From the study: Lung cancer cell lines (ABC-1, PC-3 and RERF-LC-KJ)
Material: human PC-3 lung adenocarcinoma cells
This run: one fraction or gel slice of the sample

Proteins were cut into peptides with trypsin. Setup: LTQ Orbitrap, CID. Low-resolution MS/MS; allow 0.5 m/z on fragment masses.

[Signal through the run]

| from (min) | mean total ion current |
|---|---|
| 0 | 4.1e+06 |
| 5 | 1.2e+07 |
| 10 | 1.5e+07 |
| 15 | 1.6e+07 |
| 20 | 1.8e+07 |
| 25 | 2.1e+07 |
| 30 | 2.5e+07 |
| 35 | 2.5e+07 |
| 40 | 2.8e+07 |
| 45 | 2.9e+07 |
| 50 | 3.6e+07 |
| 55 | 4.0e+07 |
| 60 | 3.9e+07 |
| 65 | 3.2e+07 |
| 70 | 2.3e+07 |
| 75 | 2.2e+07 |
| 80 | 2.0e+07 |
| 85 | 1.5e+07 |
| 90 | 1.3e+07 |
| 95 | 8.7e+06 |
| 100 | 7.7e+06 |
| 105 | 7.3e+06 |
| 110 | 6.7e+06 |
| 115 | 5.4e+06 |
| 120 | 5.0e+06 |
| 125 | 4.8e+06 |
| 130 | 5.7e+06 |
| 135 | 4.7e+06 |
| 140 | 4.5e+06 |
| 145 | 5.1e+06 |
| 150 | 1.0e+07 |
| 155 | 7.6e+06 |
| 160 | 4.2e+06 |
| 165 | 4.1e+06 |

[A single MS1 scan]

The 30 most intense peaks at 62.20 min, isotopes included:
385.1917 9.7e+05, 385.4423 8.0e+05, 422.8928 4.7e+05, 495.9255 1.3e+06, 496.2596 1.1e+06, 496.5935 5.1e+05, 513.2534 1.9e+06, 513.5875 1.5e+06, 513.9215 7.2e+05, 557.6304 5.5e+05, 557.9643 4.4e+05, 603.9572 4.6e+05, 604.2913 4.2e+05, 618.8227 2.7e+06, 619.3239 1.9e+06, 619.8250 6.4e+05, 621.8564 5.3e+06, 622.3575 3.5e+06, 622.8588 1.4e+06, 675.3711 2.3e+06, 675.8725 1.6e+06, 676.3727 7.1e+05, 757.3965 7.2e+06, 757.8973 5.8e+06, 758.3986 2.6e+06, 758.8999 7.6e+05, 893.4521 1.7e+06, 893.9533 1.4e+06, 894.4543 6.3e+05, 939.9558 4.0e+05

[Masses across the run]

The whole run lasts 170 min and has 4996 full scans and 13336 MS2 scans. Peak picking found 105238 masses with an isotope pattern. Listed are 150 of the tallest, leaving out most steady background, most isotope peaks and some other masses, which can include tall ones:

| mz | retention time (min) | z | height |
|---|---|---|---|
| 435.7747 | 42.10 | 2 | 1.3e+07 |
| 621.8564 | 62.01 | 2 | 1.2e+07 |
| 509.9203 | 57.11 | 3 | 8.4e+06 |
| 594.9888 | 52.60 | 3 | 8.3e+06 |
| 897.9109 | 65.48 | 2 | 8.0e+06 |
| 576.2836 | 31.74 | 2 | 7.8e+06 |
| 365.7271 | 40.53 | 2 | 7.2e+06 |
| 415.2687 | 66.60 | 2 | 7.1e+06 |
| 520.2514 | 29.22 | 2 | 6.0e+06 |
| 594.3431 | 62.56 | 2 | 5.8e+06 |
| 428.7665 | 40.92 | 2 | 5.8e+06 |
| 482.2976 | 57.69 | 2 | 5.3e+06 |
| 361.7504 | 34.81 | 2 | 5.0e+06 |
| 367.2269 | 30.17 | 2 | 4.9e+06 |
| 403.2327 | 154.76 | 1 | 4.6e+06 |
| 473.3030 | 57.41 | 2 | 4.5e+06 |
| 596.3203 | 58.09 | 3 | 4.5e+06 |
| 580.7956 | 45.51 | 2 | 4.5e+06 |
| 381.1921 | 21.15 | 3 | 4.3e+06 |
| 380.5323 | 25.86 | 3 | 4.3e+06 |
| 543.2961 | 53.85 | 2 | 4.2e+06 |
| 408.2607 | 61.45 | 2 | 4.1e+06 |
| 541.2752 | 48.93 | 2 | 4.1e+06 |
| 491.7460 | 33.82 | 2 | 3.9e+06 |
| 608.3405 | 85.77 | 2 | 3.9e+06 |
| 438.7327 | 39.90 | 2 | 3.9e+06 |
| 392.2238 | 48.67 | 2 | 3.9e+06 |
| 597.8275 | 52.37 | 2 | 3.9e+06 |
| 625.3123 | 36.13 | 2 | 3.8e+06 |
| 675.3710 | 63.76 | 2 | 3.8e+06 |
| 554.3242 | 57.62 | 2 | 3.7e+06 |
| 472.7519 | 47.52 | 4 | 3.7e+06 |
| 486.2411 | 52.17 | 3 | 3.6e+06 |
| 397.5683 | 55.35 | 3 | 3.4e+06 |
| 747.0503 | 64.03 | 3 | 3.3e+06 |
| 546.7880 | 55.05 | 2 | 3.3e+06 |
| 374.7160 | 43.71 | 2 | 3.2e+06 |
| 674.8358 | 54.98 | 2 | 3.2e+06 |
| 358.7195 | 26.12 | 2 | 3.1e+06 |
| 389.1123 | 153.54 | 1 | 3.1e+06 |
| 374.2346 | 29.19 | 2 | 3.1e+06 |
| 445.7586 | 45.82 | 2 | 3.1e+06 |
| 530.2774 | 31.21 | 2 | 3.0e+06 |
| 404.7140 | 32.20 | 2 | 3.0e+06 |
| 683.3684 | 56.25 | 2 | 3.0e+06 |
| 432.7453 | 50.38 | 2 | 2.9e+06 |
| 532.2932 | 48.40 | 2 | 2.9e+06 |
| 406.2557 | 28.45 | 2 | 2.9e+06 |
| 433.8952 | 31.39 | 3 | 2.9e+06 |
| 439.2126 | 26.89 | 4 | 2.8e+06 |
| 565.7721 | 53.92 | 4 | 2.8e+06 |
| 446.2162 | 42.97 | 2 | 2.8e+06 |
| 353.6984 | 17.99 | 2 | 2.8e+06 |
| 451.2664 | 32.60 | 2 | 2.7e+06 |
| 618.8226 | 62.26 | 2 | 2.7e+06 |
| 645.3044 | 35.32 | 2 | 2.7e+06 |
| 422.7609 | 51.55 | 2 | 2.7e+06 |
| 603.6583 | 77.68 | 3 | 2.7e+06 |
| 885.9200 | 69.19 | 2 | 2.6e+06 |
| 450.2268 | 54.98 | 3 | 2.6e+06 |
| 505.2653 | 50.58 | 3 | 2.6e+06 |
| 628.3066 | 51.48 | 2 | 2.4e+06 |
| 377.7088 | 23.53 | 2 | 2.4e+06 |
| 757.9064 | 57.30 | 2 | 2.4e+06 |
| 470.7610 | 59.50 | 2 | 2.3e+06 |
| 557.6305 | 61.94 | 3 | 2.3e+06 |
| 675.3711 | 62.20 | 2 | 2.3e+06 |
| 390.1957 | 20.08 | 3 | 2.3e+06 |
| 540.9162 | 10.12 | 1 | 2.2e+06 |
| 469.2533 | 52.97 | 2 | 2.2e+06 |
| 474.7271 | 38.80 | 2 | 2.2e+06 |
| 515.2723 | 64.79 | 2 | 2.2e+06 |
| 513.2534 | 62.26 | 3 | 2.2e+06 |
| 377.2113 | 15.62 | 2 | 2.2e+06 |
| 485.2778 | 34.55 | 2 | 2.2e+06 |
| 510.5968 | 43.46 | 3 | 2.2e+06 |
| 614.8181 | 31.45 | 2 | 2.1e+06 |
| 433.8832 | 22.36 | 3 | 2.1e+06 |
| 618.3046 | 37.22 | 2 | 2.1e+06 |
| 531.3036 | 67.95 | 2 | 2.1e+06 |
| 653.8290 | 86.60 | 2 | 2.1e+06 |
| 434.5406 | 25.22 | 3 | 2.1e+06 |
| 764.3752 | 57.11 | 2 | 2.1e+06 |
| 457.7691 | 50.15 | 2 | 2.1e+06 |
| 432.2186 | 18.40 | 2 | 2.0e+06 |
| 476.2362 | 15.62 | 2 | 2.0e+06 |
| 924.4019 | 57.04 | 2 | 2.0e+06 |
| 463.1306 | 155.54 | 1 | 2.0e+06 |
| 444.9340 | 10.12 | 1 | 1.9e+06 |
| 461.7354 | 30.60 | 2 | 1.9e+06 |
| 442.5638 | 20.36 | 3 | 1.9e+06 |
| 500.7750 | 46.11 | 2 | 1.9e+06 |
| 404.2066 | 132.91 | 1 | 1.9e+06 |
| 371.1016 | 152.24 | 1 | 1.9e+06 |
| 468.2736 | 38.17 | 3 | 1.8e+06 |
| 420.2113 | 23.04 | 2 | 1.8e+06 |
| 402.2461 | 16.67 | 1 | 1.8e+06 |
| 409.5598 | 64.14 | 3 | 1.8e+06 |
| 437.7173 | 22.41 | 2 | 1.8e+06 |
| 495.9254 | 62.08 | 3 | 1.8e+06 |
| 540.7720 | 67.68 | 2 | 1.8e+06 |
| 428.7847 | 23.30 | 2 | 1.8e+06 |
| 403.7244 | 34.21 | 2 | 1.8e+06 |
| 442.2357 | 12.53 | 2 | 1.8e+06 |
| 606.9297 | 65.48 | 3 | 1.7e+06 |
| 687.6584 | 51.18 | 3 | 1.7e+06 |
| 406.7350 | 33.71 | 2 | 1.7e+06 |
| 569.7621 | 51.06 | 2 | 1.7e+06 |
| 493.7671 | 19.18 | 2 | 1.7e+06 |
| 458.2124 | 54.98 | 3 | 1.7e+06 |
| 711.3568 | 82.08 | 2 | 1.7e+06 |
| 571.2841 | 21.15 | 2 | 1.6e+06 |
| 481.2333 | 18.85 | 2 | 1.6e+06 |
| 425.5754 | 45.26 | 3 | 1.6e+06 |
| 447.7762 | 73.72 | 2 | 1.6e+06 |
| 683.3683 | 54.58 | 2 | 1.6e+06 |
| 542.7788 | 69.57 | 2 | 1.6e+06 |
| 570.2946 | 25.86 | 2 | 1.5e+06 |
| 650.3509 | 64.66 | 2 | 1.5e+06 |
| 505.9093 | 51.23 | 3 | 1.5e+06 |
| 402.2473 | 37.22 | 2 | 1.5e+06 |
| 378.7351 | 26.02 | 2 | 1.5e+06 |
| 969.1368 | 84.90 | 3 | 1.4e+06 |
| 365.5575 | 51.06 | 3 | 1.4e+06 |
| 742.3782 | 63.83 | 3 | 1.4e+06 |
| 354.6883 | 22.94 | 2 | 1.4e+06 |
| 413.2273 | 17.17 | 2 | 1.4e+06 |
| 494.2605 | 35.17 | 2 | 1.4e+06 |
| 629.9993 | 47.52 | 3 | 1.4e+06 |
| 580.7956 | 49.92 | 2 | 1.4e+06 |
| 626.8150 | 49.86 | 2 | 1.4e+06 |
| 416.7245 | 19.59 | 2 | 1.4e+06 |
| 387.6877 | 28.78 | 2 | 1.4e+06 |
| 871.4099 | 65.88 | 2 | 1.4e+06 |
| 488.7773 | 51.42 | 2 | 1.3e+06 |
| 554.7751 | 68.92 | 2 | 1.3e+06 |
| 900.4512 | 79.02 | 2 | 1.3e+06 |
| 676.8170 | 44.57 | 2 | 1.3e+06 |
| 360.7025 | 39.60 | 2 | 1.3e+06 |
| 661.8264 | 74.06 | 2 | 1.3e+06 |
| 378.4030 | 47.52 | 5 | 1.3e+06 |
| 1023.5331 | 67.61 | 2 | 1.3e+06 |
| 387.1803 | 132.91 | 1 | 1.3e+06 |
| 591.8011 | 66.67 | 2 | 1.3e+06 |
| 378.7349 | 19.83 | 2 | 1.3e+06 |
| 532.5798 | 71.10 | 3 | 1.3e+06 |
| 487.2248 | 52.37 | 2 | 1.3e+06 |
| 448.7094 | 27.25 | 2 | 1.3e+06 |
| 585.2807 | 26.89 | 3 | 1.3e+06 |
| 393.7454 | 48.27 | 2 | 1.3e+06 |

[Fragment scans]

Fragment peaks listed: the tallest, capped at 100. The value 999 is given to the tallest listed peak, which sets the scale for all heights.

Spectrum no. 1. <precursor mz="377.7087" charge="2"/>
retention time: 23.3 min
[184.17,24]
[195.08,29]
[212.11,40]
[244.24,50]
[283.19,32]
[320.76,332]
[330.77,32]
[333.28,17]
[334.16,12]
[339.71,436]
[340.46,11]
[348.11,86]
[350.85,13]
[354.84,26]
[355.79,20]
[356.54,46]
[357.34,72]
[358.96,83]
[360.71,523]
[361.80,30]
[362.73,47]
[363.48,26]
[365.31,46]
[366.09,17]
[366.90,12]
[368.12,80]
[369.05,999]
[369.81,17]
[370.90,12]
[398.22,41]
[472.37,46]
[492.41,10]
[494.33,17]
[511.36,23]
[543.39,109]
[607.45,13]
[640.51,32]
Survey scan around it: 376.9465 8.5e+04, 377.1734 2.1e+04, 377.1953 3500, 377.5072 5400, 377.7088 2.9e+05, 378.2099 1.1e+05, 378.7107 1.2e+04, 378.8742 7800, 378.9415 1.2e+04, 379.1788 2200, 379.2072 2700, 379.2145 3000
What each peak is: 244.24 = y(2) +PK; 357.34 = y(3) +L; 472.37 = y(4) +D; 543.39 = y(5) +A; 640.51 = y(6) +P; 320.76 = y(6)^2+; 212.11 = b(2) +NP; 283.19 = b(3) +A; 398.22 = b(4) +D; 511.36 = b(5) +L; 195.08 = b(2)-17; 184.17 = a(2); 369.05 = p-18^2+
Proposed peptide: NPADLPK (prob. 0.98)
Protein: Elongation factor 2 (EEF2, P13639)

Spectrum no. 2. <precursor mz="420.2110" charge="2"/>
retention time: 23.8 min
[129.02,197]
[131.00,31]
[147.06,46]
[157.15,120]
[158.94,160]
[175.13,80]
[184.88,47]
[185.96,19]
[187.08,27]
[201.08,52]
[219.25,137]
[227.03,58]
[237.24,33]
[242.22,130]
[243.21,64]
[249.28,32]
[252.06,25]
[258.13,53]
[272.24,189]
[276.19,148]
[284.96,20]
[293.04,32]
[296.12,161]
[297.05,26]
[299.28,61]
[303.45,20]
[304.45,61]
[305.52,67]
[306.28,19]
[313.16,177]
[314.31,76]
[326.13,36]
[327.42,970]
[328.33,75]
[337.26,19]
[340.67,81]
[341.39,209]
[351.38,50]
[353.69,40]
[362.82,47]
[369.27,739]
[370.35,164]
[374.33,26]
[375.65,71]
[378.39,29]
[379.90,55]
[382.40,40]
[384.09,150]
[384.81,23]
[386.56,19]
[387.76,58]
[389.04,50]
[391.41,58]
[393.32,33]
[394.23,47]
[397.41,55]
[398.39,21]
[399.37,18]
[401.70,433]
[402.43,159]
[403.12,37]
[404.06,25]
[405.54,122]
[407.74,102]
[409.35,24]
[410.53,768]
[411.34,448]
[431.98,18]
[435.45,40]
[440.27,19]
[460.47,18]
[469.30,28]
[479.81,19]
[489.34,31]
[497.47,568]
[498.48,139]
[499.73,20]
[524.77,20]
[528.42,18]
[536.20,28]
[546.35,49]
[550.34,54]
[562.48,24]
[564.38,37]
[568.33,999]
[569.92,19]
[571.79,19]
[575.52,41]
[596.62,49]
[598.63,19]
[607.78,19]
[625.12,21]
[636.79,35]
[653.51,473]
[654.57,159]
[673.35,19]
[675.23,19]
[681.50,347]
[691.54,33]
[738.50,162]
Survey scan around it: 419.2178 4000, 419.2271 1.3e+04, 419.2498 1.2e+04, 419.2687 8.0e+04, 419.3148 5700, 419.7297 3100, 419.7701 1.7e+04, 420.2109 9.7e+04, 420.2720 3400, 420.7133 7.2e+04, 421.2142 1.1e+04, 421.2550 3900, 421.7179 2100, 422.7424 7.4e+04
What each peak is: 147.06 = y(1) +K; 276.19 = y(2) +E; 568.33 = y(4) +YE; 681.50 = y(5) +I; 341.39 = y(5)^2+; 738.50 = y(6) +G; 158.94 = b(2) +TG; 272.24 = b(3) +I; 564.38 = b(5) +YE; 550.34 = y(4)-18; 546.35 = b(5)-18
Proposed peptide: TGIYEEK (prob. 0.95)
Protein: Calnexin (CANX, P27824)

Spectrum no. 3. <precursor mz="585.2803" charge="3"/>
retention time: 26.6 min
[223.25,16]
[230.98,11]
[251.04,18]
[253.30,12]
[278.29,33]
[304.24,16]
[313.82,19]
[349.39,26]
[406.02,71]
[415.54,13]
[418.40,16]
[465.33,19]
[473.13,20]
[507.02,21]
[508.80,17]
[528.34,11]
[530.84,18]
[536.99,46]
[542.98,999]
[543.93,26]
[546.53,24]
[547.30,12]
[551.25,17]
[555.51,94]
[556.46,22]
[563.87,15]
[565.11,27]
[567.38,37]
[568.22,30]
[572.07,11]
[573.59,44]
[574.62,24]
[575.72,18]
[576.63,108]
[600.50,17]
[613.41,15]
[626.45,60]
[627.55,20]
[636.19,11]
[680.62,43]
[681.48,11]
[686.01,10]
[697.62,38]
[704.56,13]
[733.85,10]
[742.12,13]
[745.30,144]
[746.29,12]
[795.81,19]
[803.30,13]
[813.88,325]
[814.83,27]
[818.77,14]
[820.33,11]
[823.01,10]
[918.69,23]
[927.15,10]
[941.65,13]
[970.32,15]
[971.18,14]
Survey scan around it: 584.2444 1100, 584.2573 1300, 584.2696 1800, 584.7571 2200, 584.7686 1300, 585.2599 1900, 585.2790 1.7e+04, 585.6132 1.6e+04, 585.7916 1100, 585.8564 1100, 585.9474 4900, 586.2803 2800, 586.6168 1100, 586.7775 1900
What each peak is: 555.51 = y(4); 278.29 = y(4)^2+; 626.45 = y(5) +A; 697.62 = y(6) +A; 349.39 = y(6)^2+; 406.02 = y(7)^2+ +L; 507.02 = y(9)^2+ +SD; 745.30 = y(13)^2+; 542.98 = y(14)^3+ +H; 473.13 = b(8)^2+; 565.11 = b(10)^2+ +LA; 556.46 = y(4) isotope; 627.55 = y(5) isotope
Proposed peptide: KHEAFESDLAAHQDR (prob. 0.99)
Protein: Alpha-actinin-4 (ACTN4, O43707) (or a close relative)

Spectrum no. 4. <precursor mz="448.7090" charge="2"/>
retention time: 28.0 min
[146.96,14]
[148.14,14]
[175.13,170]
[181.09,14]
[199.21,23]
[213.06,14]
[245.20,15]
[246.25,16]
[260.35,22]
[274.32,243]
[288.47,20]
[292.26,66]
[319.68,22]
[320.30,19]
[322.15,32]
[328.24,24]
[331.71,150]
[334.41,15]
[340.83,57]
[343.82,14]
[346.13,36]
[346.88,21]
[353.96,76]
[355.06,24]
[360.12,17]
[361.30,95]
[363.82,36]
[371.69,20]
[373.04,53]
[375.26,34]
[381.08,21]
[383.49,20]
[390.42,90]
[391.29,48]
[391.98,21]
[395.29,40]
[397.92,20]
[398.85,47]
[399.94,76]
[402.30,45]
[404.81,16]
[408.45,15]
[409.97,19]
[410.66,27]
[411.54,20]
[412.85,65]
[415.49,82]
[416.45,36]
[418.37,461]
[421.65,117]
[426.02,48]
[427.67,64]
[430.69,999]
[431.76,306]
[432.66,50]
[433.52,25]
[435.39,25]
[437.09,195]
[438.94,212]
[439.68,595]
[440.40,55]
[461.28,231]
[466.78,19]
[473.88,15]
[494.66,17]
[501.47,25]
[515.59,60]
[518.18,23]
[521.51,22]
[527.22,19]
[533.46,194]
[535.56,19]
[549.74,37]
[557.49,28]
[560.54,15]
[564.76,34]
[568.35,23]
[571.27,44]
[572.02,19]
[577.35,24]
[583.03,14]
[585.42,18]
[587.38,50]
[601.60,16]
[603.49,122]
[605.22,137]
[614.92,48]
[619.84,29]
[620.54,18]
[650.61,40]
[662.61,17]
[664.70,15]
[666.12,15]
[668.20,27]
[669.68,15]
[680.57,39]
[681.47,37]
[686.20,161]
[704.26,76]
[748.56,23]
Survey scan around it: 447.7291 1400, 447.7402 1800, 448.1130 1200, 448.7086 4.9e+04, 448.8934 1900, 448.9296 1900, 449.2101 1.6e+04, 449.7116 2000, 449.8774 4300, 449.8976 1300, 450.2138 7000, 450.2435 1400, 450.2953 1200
What each peak is: 175.13 = y(1) +R; 274.32 = y(2) +V; 361.30 = y(3) +S; 418.37 = y(4) +G; 533.46 = y(5) +D; 199.21 = b(2)-18; 461.28 = b(4)-18; 439.68 = p-18^2+
Proposed peptide: ESFDGSVR (prob. 0.98)
Protein: Nucleolin (NCL, P19338)

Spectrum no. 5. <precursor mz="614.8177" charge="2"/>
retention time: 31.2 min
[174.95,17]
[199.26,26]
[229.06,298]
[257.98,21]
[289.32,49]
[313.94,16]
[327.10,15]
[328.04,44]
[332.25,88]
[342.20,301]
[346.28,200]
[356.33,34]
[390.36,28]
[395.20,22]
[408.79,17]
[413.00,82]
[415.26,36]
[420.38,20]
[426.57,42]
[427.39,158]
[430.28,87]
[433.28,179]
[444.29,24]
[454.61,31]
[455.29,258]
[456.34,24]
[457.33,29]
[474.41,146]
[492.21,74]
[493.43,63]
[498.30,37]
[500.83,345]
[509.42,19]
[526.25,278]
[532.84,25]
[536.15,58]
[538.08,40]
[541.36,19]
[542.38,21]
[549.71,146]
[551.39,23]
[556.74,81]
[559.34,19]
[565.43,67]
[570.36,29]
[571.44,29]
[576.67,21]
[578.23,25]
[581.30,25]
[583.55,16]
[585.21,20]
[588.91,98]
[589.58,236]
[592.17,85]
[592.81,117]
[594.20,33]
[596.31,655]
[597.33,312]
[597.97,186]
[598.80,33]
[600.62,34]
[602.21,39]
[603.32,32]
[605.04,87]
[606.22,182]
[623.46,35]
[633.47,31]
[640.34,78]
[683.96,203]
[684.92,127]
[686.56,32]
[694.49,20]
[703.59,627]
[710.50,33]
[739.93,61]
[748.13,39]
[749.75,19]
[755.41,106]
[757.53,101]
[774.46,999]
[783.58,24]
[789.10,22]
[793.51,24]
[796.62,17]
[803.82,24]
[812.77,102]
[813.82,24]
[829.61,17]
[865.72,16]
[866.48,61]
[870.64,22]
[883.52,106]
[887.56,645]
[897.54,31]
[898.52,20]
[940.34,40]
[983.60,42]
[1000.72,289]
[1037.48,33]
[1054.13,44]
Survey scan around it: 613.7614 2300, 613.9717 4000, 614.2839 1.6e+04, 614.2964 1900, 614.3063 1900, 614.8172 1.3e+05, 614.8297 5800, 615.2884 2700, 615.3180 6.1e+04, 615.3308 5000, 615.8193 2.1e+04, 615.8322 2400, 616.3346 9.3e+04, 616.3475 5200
What each peak is: 289.32 = y(2) +NR; 346.28 = y(3) +G; 474.41 = y(4) +Q; 589.58 = y(5) +D; 703.59 = y(6) +N; 774.46 = y(7) +A; 887.56 = y(8) +I; 1000.72 = y(9) +I; 500.83 = y(9)^2+; 229.06 = b(2) +VE; 342.20 = b(3) +I; 455.29 = b(4) +I; 526.25 = b(5) +A; 640.34 = b(6) +N; 755.41 = b(7) +D; 883.52 = b(8) +Q; 457.33 = y(4)-17; 571.44 = y(5)-18; 983.60 = y(9)-17; 623.46 = b(6)-17; 866.48 = b(8)-17; 427.39 = a(4); 606.22 = p-18^2+
Proposed peptide: VEIIANDQGNR (prob. 0.80) or VEILANDQGNR (prob. 0.20)
Leucine and isoleucine cannot be told apart here.
Protein: Endoplasmic reticulum chaperone BiP (HSPA5, P11021) (or a close relative)

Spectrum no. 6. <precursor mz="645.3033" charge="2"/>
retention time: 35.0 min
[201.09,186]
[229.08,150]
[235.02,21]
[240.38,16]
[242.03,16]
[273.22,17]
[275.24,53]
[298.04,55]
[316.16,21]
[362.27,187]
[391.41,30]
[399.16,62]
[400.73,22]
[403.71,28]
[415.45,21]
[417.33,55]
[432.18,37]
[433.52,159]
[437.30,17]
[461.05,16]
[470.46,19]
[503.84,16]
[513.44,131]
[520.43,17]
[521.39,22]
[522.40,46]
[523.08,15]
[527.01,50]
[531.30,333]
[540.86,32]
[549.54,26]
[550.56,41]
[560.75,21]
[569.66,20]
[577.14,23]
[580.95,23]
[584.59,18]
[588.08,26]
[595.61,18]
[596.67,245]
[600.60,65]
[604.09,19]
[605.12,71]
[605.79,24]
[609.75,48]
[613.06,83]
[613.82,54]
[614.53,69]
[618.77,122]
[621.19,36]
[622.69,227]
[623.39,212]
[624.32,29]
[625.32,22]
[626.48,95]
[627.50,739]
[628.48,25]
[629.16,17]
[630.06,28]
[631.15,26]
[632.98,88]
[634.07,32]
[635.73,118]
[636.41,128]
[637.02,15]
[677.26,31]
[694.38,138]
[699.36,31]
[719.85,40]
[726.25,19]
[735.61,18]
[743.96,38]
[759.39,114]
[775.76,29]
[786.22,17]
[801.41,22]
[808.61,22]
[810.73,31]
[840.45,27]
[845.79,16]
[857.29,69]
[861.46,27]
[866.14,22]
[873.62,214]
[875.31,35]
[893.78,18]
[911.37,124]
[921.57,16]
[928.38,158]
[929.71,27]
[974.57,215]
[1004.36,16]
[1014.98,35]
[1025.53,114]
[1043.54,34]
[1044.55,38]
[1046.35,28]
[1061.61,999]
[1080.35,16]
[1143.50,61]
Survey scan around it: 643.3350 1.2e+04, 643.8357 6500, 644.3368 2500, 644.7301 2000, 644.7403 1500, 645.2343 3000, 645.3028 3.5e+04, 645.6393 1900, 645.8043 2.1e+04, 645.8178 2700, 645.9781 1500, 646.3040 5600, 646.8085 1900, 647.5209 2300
What each peak is: 275.24 = y(2) +QK; 362.27 = y(3) +S; 433.52 = y(4) +A; 759.39 = y(6) +YY; 873.62 = y(7) +N; 974.57 = y(8) +T; 1061.61 = y(9) +S; 229.08 = b(2) +DI; 316.16 = b(3) +S; 417.33 = b(4) +T; 531.30 = b(5) +N; 694.38 = b(6) +Y; 857.29 = b(7) +Y; 928.38 = b(8) +A; 1143.50 = b(10) +SQ; 1043.54 = y(9)-18; 1044.55 = y(9)-17; 399.16 = b(4)-18; 513.44 = b(5)-18; 677.26 = b(6)-17; 840.45 = b(7)-17; 911.37 = b(8)-17; 201.09 = a(2); 636.41 = p-18^2+
Proposed peptide: DISTNYYASQK (prob. 0.99)
Protein: Endoplasmin (HSP90B1, P14625)

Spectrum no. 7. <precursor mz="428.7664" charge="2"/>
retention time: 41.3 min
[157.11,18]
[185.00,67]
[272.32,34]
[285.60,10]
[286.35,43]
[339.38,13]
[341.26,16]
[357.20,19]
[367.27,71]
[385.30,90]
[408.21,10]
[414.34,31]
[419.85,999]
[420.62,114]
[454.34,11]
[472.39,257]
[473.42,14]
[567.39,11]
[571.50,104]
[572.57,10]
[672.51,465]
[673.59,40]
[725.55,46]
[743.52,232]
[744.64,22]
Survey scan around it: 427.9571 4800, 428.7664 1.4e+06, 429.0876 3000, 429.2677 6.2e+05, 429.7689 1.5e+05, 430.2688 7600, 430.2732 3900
What each peak is: 567.39 = b(6)-18; 286.35 = a(3); 385.30 = y(3) or b(4); 472.39 = y(4) or b(5); 419.85 = p-18^2+
Proposed peptide: VTIASLPR (prob. 0.65)
Protein: Inositol 1,4,5-triphosphate receptor associated 2 (IRAG2, Q12912), if the peptide is right

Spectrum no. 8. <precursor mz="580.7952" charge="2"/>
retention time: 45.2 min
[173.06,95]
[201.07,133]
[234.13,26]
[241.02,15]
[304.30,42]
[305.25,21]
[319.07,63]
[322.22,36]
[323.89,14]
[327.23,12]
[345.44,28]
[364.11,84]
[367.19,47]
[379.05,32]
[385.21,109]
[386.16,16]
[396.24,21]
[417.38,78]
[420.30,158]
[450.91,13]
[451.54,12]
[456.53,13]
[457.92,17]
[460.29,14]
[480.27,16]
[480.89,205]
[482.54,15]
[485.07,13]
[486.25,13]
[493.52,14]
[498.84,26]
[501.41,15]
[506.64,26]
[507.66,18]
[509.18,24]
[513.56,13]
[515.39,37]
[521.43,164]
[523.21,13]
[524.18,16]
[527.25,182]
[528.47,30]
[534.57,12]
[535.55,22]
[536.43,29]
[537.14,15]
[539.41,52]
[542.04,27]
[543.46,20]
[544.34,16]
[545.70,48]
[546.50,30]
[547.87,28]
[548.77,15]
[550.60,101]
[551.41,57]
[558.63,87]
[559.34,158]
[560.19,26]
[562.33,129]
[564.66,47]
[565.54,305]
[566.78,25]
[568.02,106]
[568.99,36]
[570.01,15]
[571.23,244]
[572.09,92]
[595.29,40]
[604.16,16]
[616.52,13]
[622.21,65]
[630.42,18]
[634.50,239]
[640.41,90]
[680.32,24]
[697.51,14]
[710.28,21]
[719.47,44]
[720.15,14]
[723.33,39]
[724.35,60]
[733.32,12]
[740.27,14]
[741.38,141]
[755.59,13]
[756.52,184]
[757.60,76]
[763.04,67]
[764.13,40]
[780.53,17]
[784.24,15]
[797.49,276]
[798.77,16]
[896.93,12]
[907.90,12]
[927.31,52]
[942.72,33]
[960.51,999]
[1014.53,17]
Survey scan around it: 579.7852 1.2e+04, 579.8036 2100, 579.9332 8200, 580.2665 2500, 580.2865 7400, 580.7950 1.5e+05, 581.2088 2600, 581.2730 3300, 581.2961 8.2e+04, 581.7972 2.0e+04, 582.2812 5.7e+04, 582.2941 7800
What each peak is: 234.13 = y(2) +SK; 420.30 = y(4) +GE; 521.43 = y(5) +T; 634.50 = y(6) +I; 797.49 = y(7) +Y; 960.51 = y(8) +Y; 480.89 = y(8)^2+; 201.07 = b(2) +SI; 364.11 = b(3) +Y; 527.25 = b(4) +Y; 640.41 = b(5) +I; 741.38 = b(6) +T; 509.18 = b(4)-18; 723.33 = b(6)-18; 173.06 = a(2)
Proposed peptide: SIYYITGESK (prob. 0.99)
Protein: Heat shock protein HSP 90-beta (HSP90AB1, P08238) (or a close relative)

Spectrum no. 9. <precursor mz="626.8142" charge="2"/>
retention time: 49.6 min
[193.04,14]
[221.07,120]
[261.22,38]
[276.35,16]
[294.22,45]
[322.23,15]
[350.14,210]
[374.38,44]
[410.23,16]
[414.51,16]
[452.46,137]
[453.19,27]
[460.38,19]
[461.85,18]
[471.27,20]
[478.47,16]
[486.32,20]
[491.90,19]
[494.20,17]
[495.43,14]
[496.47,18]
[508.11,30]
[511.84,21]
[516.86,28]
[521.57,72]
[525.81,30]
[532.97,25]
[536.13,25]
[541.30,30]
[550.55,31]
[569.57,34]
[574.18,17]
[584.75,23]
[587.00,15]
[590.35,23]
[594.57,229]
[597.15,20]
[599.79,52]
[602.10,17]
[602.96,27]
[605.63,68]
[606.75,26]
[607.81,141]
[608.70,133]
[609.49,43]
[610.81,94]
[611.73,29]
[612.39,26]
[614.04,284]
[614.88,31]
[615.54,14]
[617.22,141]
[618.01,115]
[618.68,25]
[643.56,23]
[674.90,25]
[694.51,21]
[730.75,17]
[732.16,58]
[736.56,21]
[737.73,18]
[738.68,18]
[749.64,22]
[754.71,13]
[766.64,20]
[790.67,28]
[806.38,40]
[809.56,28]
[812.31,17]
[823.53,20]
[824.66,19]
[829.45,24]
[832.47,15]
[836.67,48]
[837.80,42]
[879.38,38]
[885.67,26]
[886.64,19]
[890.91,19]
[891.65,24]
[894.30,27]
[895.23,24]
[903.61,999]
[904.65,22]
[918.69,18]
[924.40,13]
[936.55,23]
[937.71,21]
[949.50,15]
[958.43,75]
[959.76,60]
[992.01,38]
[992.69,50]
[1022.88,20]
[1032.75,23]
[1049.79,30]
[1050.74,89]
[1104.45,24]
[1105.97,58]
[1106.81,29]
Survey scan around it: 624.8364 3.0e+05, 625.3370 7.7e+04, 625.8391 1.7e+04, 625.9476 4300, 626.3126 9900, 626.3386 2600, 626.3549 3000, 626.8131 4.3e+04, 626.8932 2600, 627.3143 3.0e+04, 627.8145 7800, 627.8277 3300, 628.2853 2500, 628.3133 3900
What each peak is: 261.22 = y(2) +NK; 374.38 = y(3) +I; 521.57 = y(4) +F; 749.64 = y(6) +EV; 903.61 = y(8) +PG; 452.46 = y(8)^2+; 1032.75 = y(9) +E; 221.07 = b(2) +YG; 350.14 = b(3) +E; 879.38 = b(8); 992.69 = b(9) +I; 885.67 = y(8)-18; 904.65 = y(8) isotope
Proposed peptide: YGEPGEVFINK (prob. 0.99)
Protein: Splicing factor, proline- and glutamine-rich (SFPQ, P23246)

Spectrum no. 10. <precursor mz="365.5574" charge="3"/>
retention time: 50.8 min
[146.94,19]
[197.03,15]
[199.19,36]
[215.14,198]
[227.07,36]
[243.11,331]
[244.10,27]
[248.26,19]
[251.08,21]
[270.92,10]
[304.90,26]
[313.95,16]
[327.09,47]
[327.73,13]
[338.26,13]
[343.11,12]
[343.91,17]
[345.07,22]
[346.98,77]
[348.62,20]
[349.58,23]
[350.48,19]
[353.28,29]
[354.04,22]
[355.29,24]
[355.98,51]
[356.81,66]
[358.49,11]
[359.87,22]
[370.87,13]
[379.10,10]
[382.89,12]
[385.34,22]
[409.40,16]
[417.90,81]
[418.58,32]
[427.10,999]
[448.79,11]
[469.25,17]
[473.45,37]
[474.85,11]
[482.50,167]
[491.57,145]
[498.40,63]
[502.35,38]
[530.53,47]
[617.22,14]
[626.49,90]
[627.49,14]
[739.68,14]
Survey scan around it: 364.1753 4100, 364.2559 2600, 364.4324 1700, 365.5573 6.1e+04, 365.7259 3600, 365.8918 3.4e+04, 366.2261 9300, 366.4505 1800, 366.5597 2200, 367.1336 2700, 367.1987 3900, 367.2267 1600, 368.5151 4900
What each peak is: 385.34 = y(3) +HTK; 498.40 = y(4) +I; 626.49 = y(5) +Q; 427.10 = y(7)^2+ +IL; 491.57 = y(8)^2+ +E; 243.11 = b(2) +LE; 355.98 = b(6)^2+; 417.90 = y(7)-18^2+; 482.50 = y(8)-18^2+; 346.98 = b(6)-18^2+; 215.14 = a(2); 627.49 = y(5) isotope
Proposed peptide: LEILQIHTK (prob. 0.99)
Protein: Transitional endoplasmic reticulum ATPase (VCP, P55072)

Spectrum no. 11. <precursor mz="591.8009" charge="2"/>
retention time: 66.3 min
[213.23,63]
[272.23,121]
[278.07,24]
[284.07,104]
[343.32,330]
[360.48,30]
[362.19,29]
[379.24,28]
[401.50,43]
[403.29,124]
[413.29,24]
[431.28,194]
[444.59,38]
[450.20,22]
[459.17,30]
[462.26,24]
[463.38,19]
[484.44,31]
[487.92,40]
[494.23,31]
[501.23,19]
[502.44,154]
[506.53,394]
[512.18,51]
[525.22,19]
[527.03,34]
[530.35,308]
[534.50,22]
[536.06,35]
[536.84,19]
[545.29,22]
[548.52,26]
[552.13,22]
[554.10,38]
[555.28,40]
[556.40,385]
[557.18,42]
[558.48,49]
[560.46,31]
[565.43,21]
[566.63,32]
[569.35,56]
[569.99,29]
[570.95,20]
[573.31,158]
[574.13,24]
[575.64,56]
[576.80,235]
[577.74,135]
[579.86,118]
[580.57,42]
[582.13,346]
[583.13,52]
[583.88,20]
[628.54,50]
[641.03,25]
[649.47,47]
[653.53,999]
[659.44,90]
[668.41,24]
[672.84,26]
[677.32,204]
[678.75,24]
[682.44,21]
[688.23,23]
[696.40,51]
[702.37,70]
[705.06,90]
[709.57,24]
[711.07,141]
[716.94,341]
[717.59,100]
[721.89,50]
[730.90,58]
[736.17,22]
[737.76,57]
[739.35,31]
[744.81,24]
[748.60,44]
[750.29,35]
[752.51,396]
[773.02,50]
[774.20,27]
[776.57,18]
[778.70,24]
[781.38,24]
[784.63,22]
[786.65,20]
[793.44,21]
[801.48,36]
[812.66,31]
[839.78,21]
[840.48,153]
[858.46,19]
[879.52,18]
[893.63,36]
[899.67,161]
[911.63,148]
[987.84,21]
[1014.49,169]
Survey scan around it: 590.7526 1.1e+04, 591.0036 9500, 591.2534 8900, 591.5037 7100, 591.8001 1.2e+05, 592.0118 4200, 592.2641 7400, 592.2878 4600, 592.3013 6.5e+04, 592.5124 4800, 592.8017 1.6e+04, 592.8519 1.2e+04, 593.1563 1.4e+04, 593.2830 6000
What each peak is: 272.23 = y(2) +PR; 343.32 = y(3) +A; 506.53 = y(4) +Y; 653.53 = y(5) +F; 752.51 = y(6) +V; 899.67 = y(7) +F; 1014.49 = y(8) +D; 556.40 = y(9)^2+ +P; 284.07 = b(3) +APD; 431.28 = b(4) +F; 530.35 = b(5) +V; 677.32 = b(6) +F; 840.48 = b(7) +Y; 911.63 = b(8) +A; 413.29 = b(4)-18; 659.44 = b(6)-18; 403.29 = a(4); 502.44 = a(5)
Proposed peptide: APDFVFYAPR (prob. 0.99)
Protein: Ezrin (EZR, P15311) (or a close relative)

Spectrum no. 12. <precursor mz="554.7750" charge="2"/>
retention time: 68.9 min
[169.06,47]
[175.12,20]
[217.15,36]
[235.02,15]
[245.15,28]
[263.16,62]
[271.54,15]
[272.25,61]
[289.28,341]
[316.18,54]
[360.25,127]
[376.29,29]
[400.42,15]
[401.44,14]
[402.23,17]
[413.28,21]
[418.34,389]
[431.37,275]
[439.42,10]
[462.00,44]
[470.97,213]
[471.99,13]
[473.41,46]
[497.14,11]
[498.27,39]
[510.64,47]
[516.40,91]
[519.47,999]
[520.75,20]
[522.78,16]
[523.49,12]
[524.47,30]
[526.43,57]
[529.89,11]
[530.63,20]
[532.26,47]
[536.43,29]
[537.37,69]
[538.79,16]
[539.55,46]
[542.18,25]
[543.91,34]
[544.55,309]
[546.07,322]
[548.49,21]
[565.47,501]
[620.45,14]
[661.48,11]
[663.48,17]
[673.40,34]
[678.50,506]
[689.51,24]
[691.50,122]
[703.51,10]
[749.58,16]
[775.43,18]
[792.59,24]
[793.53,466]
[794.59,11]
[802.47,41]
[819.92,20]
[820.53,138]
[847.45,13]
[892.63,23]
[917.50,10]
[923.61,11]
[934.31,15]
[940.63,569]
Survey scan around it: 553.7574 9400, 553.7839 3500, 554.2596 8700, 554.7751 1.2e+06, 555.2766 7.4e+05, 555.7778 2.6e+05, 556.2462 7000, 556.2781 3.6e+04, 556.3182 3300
What each peak is: 175.12 = y(1) +R; 289.28 = y(2) +N; 418.34 = y(3) +E; 565.47 = y(4) +F; 678.50 = y(5) +L; 793.53 = y(6) +D; 940.63 = y(7) +F; 470.97 = y(7)^2+; 519.47 = y(8)^2+ +P; 316.18 = b(3) +APF; 431.37 = b(4) +D; 544.55 = b(5) +L; 691.50 = b(6) +F; 820.53 = b(7) +E; 272.25 = y(2)-17; 413.28 = b(4)-18; 526.43 = b(5)-18; 673.40 = b(6)-18; 802.47 = b(7)-18; 516.40 = a(5); 792.59 = a(7); 546.07 = p-18^2+; 794.59 = y(6) isotope
Proposed peptide: APFDLFENR (prob. 0.99)
Protein: Heat shock protein HSP 90-alpha (HSP90AA1, P07900)

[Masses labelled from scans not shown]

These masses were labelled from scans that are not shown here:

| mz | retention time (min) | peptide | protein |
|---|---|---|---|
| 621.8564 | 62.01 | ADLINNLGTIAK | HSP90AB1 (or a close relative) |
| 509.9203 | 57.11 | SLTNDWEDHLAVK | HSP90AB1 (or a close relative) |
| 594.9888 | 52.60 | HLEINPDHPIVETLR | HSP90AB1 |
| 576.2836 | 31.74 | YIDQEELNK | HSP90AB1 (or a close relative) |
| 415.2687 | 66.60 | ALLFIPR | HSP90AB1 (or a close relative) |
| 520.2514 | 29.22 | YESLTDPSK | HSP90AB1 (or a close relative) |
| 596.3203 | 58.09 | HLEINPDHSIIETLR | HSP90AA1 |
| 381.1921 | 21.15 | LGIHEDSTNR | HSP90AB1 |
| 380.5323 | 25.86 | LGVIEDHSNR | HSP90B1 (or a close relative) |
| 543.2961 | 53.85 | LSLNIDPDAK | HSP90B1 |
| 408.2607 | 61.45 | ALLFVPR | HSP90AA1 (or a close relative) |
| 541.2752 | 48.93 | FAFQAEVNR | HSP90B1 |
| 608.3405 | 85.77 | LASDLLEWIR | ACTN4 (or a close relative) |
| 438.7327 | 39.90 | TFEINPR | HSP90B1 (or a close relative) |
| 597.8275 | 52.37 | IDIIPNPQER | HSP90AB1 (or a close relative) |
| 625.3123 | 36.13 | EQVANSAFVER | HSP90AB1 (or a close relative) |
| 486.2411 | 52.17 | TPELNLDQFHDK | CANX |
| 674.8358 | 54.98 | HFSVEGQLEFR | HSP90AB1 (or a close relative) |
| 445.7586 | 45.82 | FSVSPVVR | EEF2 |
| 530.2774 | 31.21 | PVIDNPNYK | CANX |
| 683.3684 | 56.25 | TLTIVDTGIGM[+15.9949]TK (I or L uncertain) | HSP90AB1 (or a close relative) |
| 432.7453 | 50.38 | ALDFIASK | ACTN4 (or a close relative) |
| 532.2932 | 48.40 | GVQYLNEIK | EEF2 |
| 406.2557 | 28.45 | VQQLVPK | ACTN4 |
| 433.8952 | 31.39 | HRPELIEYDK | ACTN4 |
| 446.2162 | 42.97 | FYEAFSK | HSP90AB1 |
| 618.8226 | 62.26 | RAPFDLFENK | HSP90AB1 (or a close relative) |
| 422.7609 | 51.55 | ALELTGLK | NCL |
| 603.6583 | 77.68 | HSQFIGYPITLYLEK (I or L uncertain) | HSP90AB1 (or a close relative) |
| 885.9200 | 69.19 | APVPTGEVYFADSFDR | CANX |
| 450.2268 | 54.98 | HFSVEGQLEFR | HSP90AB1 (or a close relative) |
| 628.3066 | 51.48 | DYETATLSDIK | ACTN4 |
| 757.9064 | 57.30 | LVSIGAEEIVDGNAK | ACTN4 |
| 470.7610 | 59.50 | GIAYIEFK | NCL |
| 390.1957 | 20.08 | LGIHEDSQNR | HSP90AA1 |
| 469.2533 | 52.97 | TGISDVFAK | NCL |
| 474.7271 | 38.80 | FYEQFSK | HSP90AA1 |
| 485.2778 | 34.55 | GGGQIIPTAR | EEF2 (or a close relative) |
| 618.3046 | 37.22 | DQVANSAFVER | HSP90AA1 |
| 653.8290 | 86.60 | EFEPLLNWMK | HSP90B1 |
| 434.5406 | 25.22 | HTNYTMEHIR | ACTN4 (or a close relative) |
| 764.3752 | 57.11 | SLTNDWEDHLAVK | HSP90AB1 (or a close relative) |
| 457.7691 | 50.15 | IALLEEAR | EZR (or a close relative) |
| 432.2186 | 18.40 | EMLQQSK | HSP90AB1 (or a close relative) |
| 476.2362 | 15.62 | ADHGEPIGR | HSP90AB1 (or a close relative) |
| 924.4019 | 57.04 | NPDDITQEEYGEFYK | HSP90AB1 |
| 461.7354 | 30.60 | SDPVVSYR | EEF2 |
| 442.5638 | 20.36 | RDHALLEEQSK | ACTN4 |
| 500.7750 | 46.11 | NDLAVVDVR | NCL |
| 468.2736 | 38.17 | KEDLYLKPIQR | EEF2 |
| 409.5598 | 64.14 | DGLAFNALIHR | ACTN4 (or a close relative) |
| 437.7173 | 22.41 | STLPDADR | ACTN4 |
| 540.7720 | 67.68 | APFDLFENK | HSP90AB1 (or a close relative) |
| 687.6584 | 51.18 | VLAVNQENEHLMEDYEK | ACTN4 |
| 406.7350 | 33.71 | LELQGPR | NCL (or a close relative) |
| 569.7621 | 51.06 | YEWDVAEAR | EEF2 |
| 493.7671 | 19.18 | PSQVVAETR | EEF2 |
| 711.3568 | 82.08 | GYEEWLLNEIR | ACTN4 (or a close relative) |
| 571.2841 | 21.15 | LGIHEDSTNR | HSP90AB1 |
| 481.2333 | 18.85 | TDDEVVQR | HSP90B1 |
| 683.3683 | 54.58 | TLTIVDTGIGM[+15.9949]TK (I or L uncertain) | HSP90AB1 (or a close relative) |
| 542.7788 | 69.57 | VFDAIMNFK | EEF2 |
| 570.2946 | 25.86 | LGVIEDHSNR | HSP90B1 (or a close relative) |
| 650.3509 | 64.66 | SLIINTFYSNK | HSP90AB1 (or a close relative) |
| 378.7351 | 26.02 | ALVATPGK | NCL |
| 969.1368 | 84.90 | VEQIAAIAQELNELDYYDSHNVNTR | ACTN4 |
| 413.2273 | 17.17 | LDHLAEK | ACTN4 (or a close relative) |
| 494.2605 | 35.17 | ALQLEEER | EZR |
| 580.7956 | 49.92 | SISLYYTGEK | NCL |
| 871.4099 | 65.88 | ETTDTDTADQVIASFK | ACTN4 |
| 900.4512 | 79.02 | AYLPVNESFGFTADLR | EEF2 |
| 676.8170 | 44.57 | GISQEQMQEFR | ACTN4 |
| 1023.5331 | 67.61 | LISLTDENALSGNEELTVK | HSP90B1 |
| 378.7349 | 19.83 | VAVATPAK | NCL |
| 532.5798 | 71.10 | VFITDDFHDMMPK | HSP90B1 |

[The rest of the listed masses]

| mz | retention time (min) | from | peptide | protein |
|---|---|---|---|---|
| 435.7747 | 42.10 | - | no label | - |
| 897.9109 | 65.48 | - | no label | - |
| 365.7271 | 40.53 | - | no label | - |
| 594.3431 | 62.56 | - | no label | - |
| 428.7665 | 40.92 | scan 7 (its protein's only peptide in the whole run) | VTIASLPR (uncertain) | IRAG2, if the peptide is right (rests on one peptide) |
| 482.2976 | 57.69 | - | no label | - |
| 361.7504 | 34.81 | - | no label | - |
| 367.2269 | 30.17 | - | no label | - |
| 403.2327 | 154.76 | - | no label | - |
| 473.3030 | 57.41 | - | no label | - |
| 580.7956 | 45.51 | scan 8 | SIYYITGESK | HSP90AB1 (or a close relative) |
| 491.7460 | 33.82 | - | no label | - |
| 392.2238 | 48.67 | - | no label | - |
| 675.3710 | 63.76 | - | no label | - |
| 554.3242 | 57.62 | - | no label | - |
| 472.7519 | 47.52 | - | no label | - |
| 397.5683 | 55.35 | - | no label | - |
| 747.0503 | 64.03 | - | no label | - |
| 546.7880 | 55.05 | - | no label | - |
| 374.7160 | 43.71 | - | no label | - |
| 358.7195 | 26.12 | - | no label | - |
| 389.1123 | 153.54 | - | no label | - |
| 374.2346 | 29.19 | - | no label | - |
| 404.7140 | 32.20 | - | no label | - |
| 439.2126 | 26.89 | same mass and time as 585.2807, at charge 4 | KHEAFESDLAAHQDR | ACTN4 (or a close relative) |
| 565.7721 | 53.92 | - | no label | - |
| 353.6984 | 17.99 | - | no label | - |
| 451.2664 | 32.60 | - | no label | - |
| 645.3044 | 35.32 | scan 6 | DISTNYYASQK | HSP90B1 |
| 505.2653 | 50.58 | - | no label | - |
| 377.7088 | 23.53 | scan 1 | NPADLPK | EEF2 |
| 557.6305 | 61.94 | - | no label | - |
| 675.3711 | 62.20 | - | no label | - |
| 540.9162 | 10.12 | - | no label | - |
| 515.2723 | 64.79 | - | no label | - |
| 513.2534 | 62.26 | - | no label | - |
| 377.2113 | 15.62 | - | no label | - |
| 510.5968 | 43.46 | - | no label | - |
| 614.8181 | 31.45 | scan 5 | VEIIANDQGNR (I or L uncertain) | HSPA5 (or a close relative) |
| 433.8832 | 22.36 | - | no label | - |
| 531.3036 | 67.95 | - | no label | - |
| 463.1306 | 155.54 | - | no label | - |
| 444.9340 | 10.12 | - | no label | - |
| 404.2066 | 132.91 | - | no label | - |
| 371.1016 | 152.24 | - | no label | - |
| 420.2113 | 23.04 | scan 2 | TGIYEEK | CANX |
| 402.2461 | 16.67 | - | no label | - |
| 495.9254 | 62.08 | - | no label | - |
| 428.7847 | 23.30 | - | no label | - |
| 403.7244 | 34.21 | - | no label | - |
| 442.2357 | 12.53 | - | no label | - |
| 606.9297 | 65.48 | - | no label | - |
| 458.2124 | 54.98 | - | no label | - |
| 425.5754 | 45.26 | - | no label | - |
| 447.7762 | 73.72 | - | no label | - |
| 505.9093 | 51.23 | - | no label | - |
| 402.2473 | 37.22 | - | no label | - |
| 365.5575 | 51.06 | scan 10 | LEILQIHTK | VCP |
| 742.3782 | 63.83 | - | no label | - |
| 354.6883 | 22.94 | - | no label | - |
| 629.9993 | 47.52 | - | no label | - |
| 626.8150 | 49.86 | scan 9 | YGEPGEVFINK | SFPQ |
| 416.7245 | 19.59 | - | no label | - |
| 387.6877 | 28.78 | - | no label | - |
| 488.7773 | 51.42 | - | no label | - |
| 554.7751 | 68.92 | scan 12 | APFDLFENR | HSP90AA1 |
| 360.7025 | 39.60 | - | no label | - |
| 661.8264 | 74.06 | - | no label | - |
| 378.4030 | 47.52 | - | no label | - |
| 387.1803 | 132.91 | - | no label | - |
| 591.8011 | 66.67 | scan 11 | APDFVFYAPR | EZR (or a close relative) |
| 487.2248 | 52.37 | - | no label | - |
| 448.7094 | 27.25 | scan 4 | ESFDGSVR | NCL |
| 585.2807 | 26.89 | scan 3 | KHEAFESDLAAHQDR | ACTN4 (or a close relative) |
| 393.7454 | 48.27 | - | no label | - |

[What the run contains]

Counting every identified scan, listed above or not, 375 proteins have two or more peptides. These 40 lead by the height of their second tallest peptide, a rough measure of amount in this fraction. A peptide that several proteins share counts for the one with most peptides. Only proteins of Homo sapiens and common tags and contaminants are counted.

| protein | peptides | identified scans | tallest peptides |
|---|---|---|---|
| Heat shock protein HSP 90-beta (HSP90AB1, P08238) | 49 | 139 | 1.2e+07 9.8e+06 8.3e+06 |
| Endoplasmin (HSP90B1, P14625) | 42 | 103 | 4.3e+06 4.2e+06 4.1e+06 |
| Heat shock protein HSP 90-alpha (HSP90AA1, P07900) | 21 | 46 | 4.5e+06 4.1e+06 2.5e+06 |
| Alpha-actinin-4 (ACTN4, O43707) | 65 | 123 | 4.6e+06 3.9e+06 3.7e+06 |
| Elongation factor 2 (EEF2, P13639) | 47 | 71 | 3.1e+06 3.1e+06 2.9e+06 |
| Calnexin (CANX, P27824) | 23 | 50 | 3.6e+06 3.0e+06 2.6e+06 |
| Trypsin (P00761, Sus scrofa), a common contaminant | 6 | 17 | 1.1e+07 2.4e+06 1.5e+06 |
| Nucleolin (NCL, P19338) | 24 | 39 | 2.7e+06 2.3e+06 2.2e+06 |
| Endoplasmic reticulum chaperone BiP (HSPA5, P11021) | 29 | 45 | 2.4e+06 2.1e+06 1.5e+06 |
| Ezrin (EZR, P15311) | 26 | 42 | 2.1e+06 2.0e+06 1.4e+06 |
| Transitional endoplasmic reticulum ATPase (VCP, P55072) | 34 | 56 | 1.4e+06 1.3e+06 1.1e+06 |
| Heat shock cognate 71 kDa protein (HSPA8, P11142) | 24 | 37 | 1.3e+06 1.3e+06 1.1e+06 |
| Splicing factor, proline- and glutamine-rich (SFPQ, P23246) | 21 | 42 | 1.4e+06 1.2e+06 1.2e+06 |
| Neutral alpha-glucosidase AB (GANAB, Q14697) | 37 | 52 | 1.0e+06 9.9e+05 6.4e+05 |
| Glucosidase 2 subunit beta (PRKCSH, P14314) | 14 | 22 | 9.6e+05 8.7e+05 8.4e+05 |
| X-ray repair cross-complementing protein 5 (XRCC5, P13010) | 17 | 27 | 8.3e+05 8.1e+05 5.8e+05 |
| Coatomer subunit gamma-1 (COPG1, Q9Y678) | 26 | 37 | 9.1e+05 7.7e+05 5.1e+05 |
| LIM domain and actin-binding protein 1 (LIMA1, Q9UHB6) | 28 | 37 | 8.5e+05 7.6e+05 7.2e+05 |
| Importin subunit beta-1 (KPNB1, Q14974) | 21 | 39 | 7.8e+05 7.5e+05 6.6e+05 |
| Transcription intermediary factor 1-beta (TRIM28, Q13263) | 27 | 48 | 1.0e+06 7.3e+05 7.3e+05 |
| Threonine--tRNA ligase 1, cytoplasmic (TARS1, P26639) | 31 | 39 | 9.7e+05 7.0e+05 6.4e+05 |
| Gelsolin (GSN, P06396) | 23 | 28 | 7.9e+05 6.4e+05 5.9e+05 |
| Elongation factor 1-alpha 1 (EEF1A1, P68104) (or a close relative) | 10 | 13 | 8.1e+05 5.9e+05 5.8e+05 |
| Exportin-2 (CSE1L, P55060) | 25 | 32 | 5.4e+05 5.4e+05 4.3e+05 |
| Calpain-1 catalytic subunit (CAPN1, P07384) | 19 | 23 | 5.1e+05 5.0e+05 4.1e+05 |
| Intercellular adhesion molecule 1 (ICAM1, P05362) | 10 | 11 | 5.3e+05 4.9e+05 3.1e+05 |
| C-1-tetrahydrofolate synthase, cytoplasmic (MTHFD1, P11586) | 35 | 44 | 5.4e+05 4.5e+05 3.7e+05 |
| Heat shock 70 kDa protein 1A (HSPA1A, P0DMV8) | 17 | 22 | 5.7e+05 4.3e+05 4.2e+05 |
| Glutamine--fructose-6-phosphate aminotransferase [isomerizing] 1 (GFPT1, Q06210) | 24 | 32 | 4.6e+05 4.2e+05 4.0e+05 |
| Glycine--tRNA ligase (GARS1, P41250) | 22 | 28 | 4.2e+05 4.1e+05 3.5e+05 |
| Pyruvate kinase PKM (PKM, P14618) | 26 | 35 | 4.8e+05 3.9e+05 3.4e+05 |
| Protein Niban 2 (NIBAN2, Q96TA1) | 21 | 30 | 4.2e+05 3.9e+05 3.2e+05 |
| Transferrin receptor protein 1 (TFRC, P02786) | 20 | 24 | 4.2e+05 3.9e+05 2.9e+05 |
| Transketolase (TKT, P29401) | 14 | 18 | 4.7e+05 3.9e+05 3.0e+05 |
| Glutamine--tRNA ligase (QARS1, P47897) | 29 | 35 | 3.8e+05 3.8e+05 3.0e+05 |
| Interleukin enhancer-binding factor 3 (ILF3, Q12906) | 20 | 29 | 4.0e+05 3.8e+05 3.7e+05 |
| Transportin-1 (TNPO1, Q92973) | 12 | 13 | 4.2e+05 3.8e+05 3.2e+05 |
| Alpha-actinin-1 (ACTN1, P12814) | 19 | 26 | 4.5e+05 3.6e+05 2.5e+05 |
| 26S proteasome non-ATPase regulatory subunit 2 (PSMD2, Q13200) | 25 | 32 | 4.4e+05 3.5e+05 3.3e+05 |
| CD166 antigen (ALCAM, Q13740) | 14 | 16 | 3.6e+05 3.4e+05 2.8e+05 |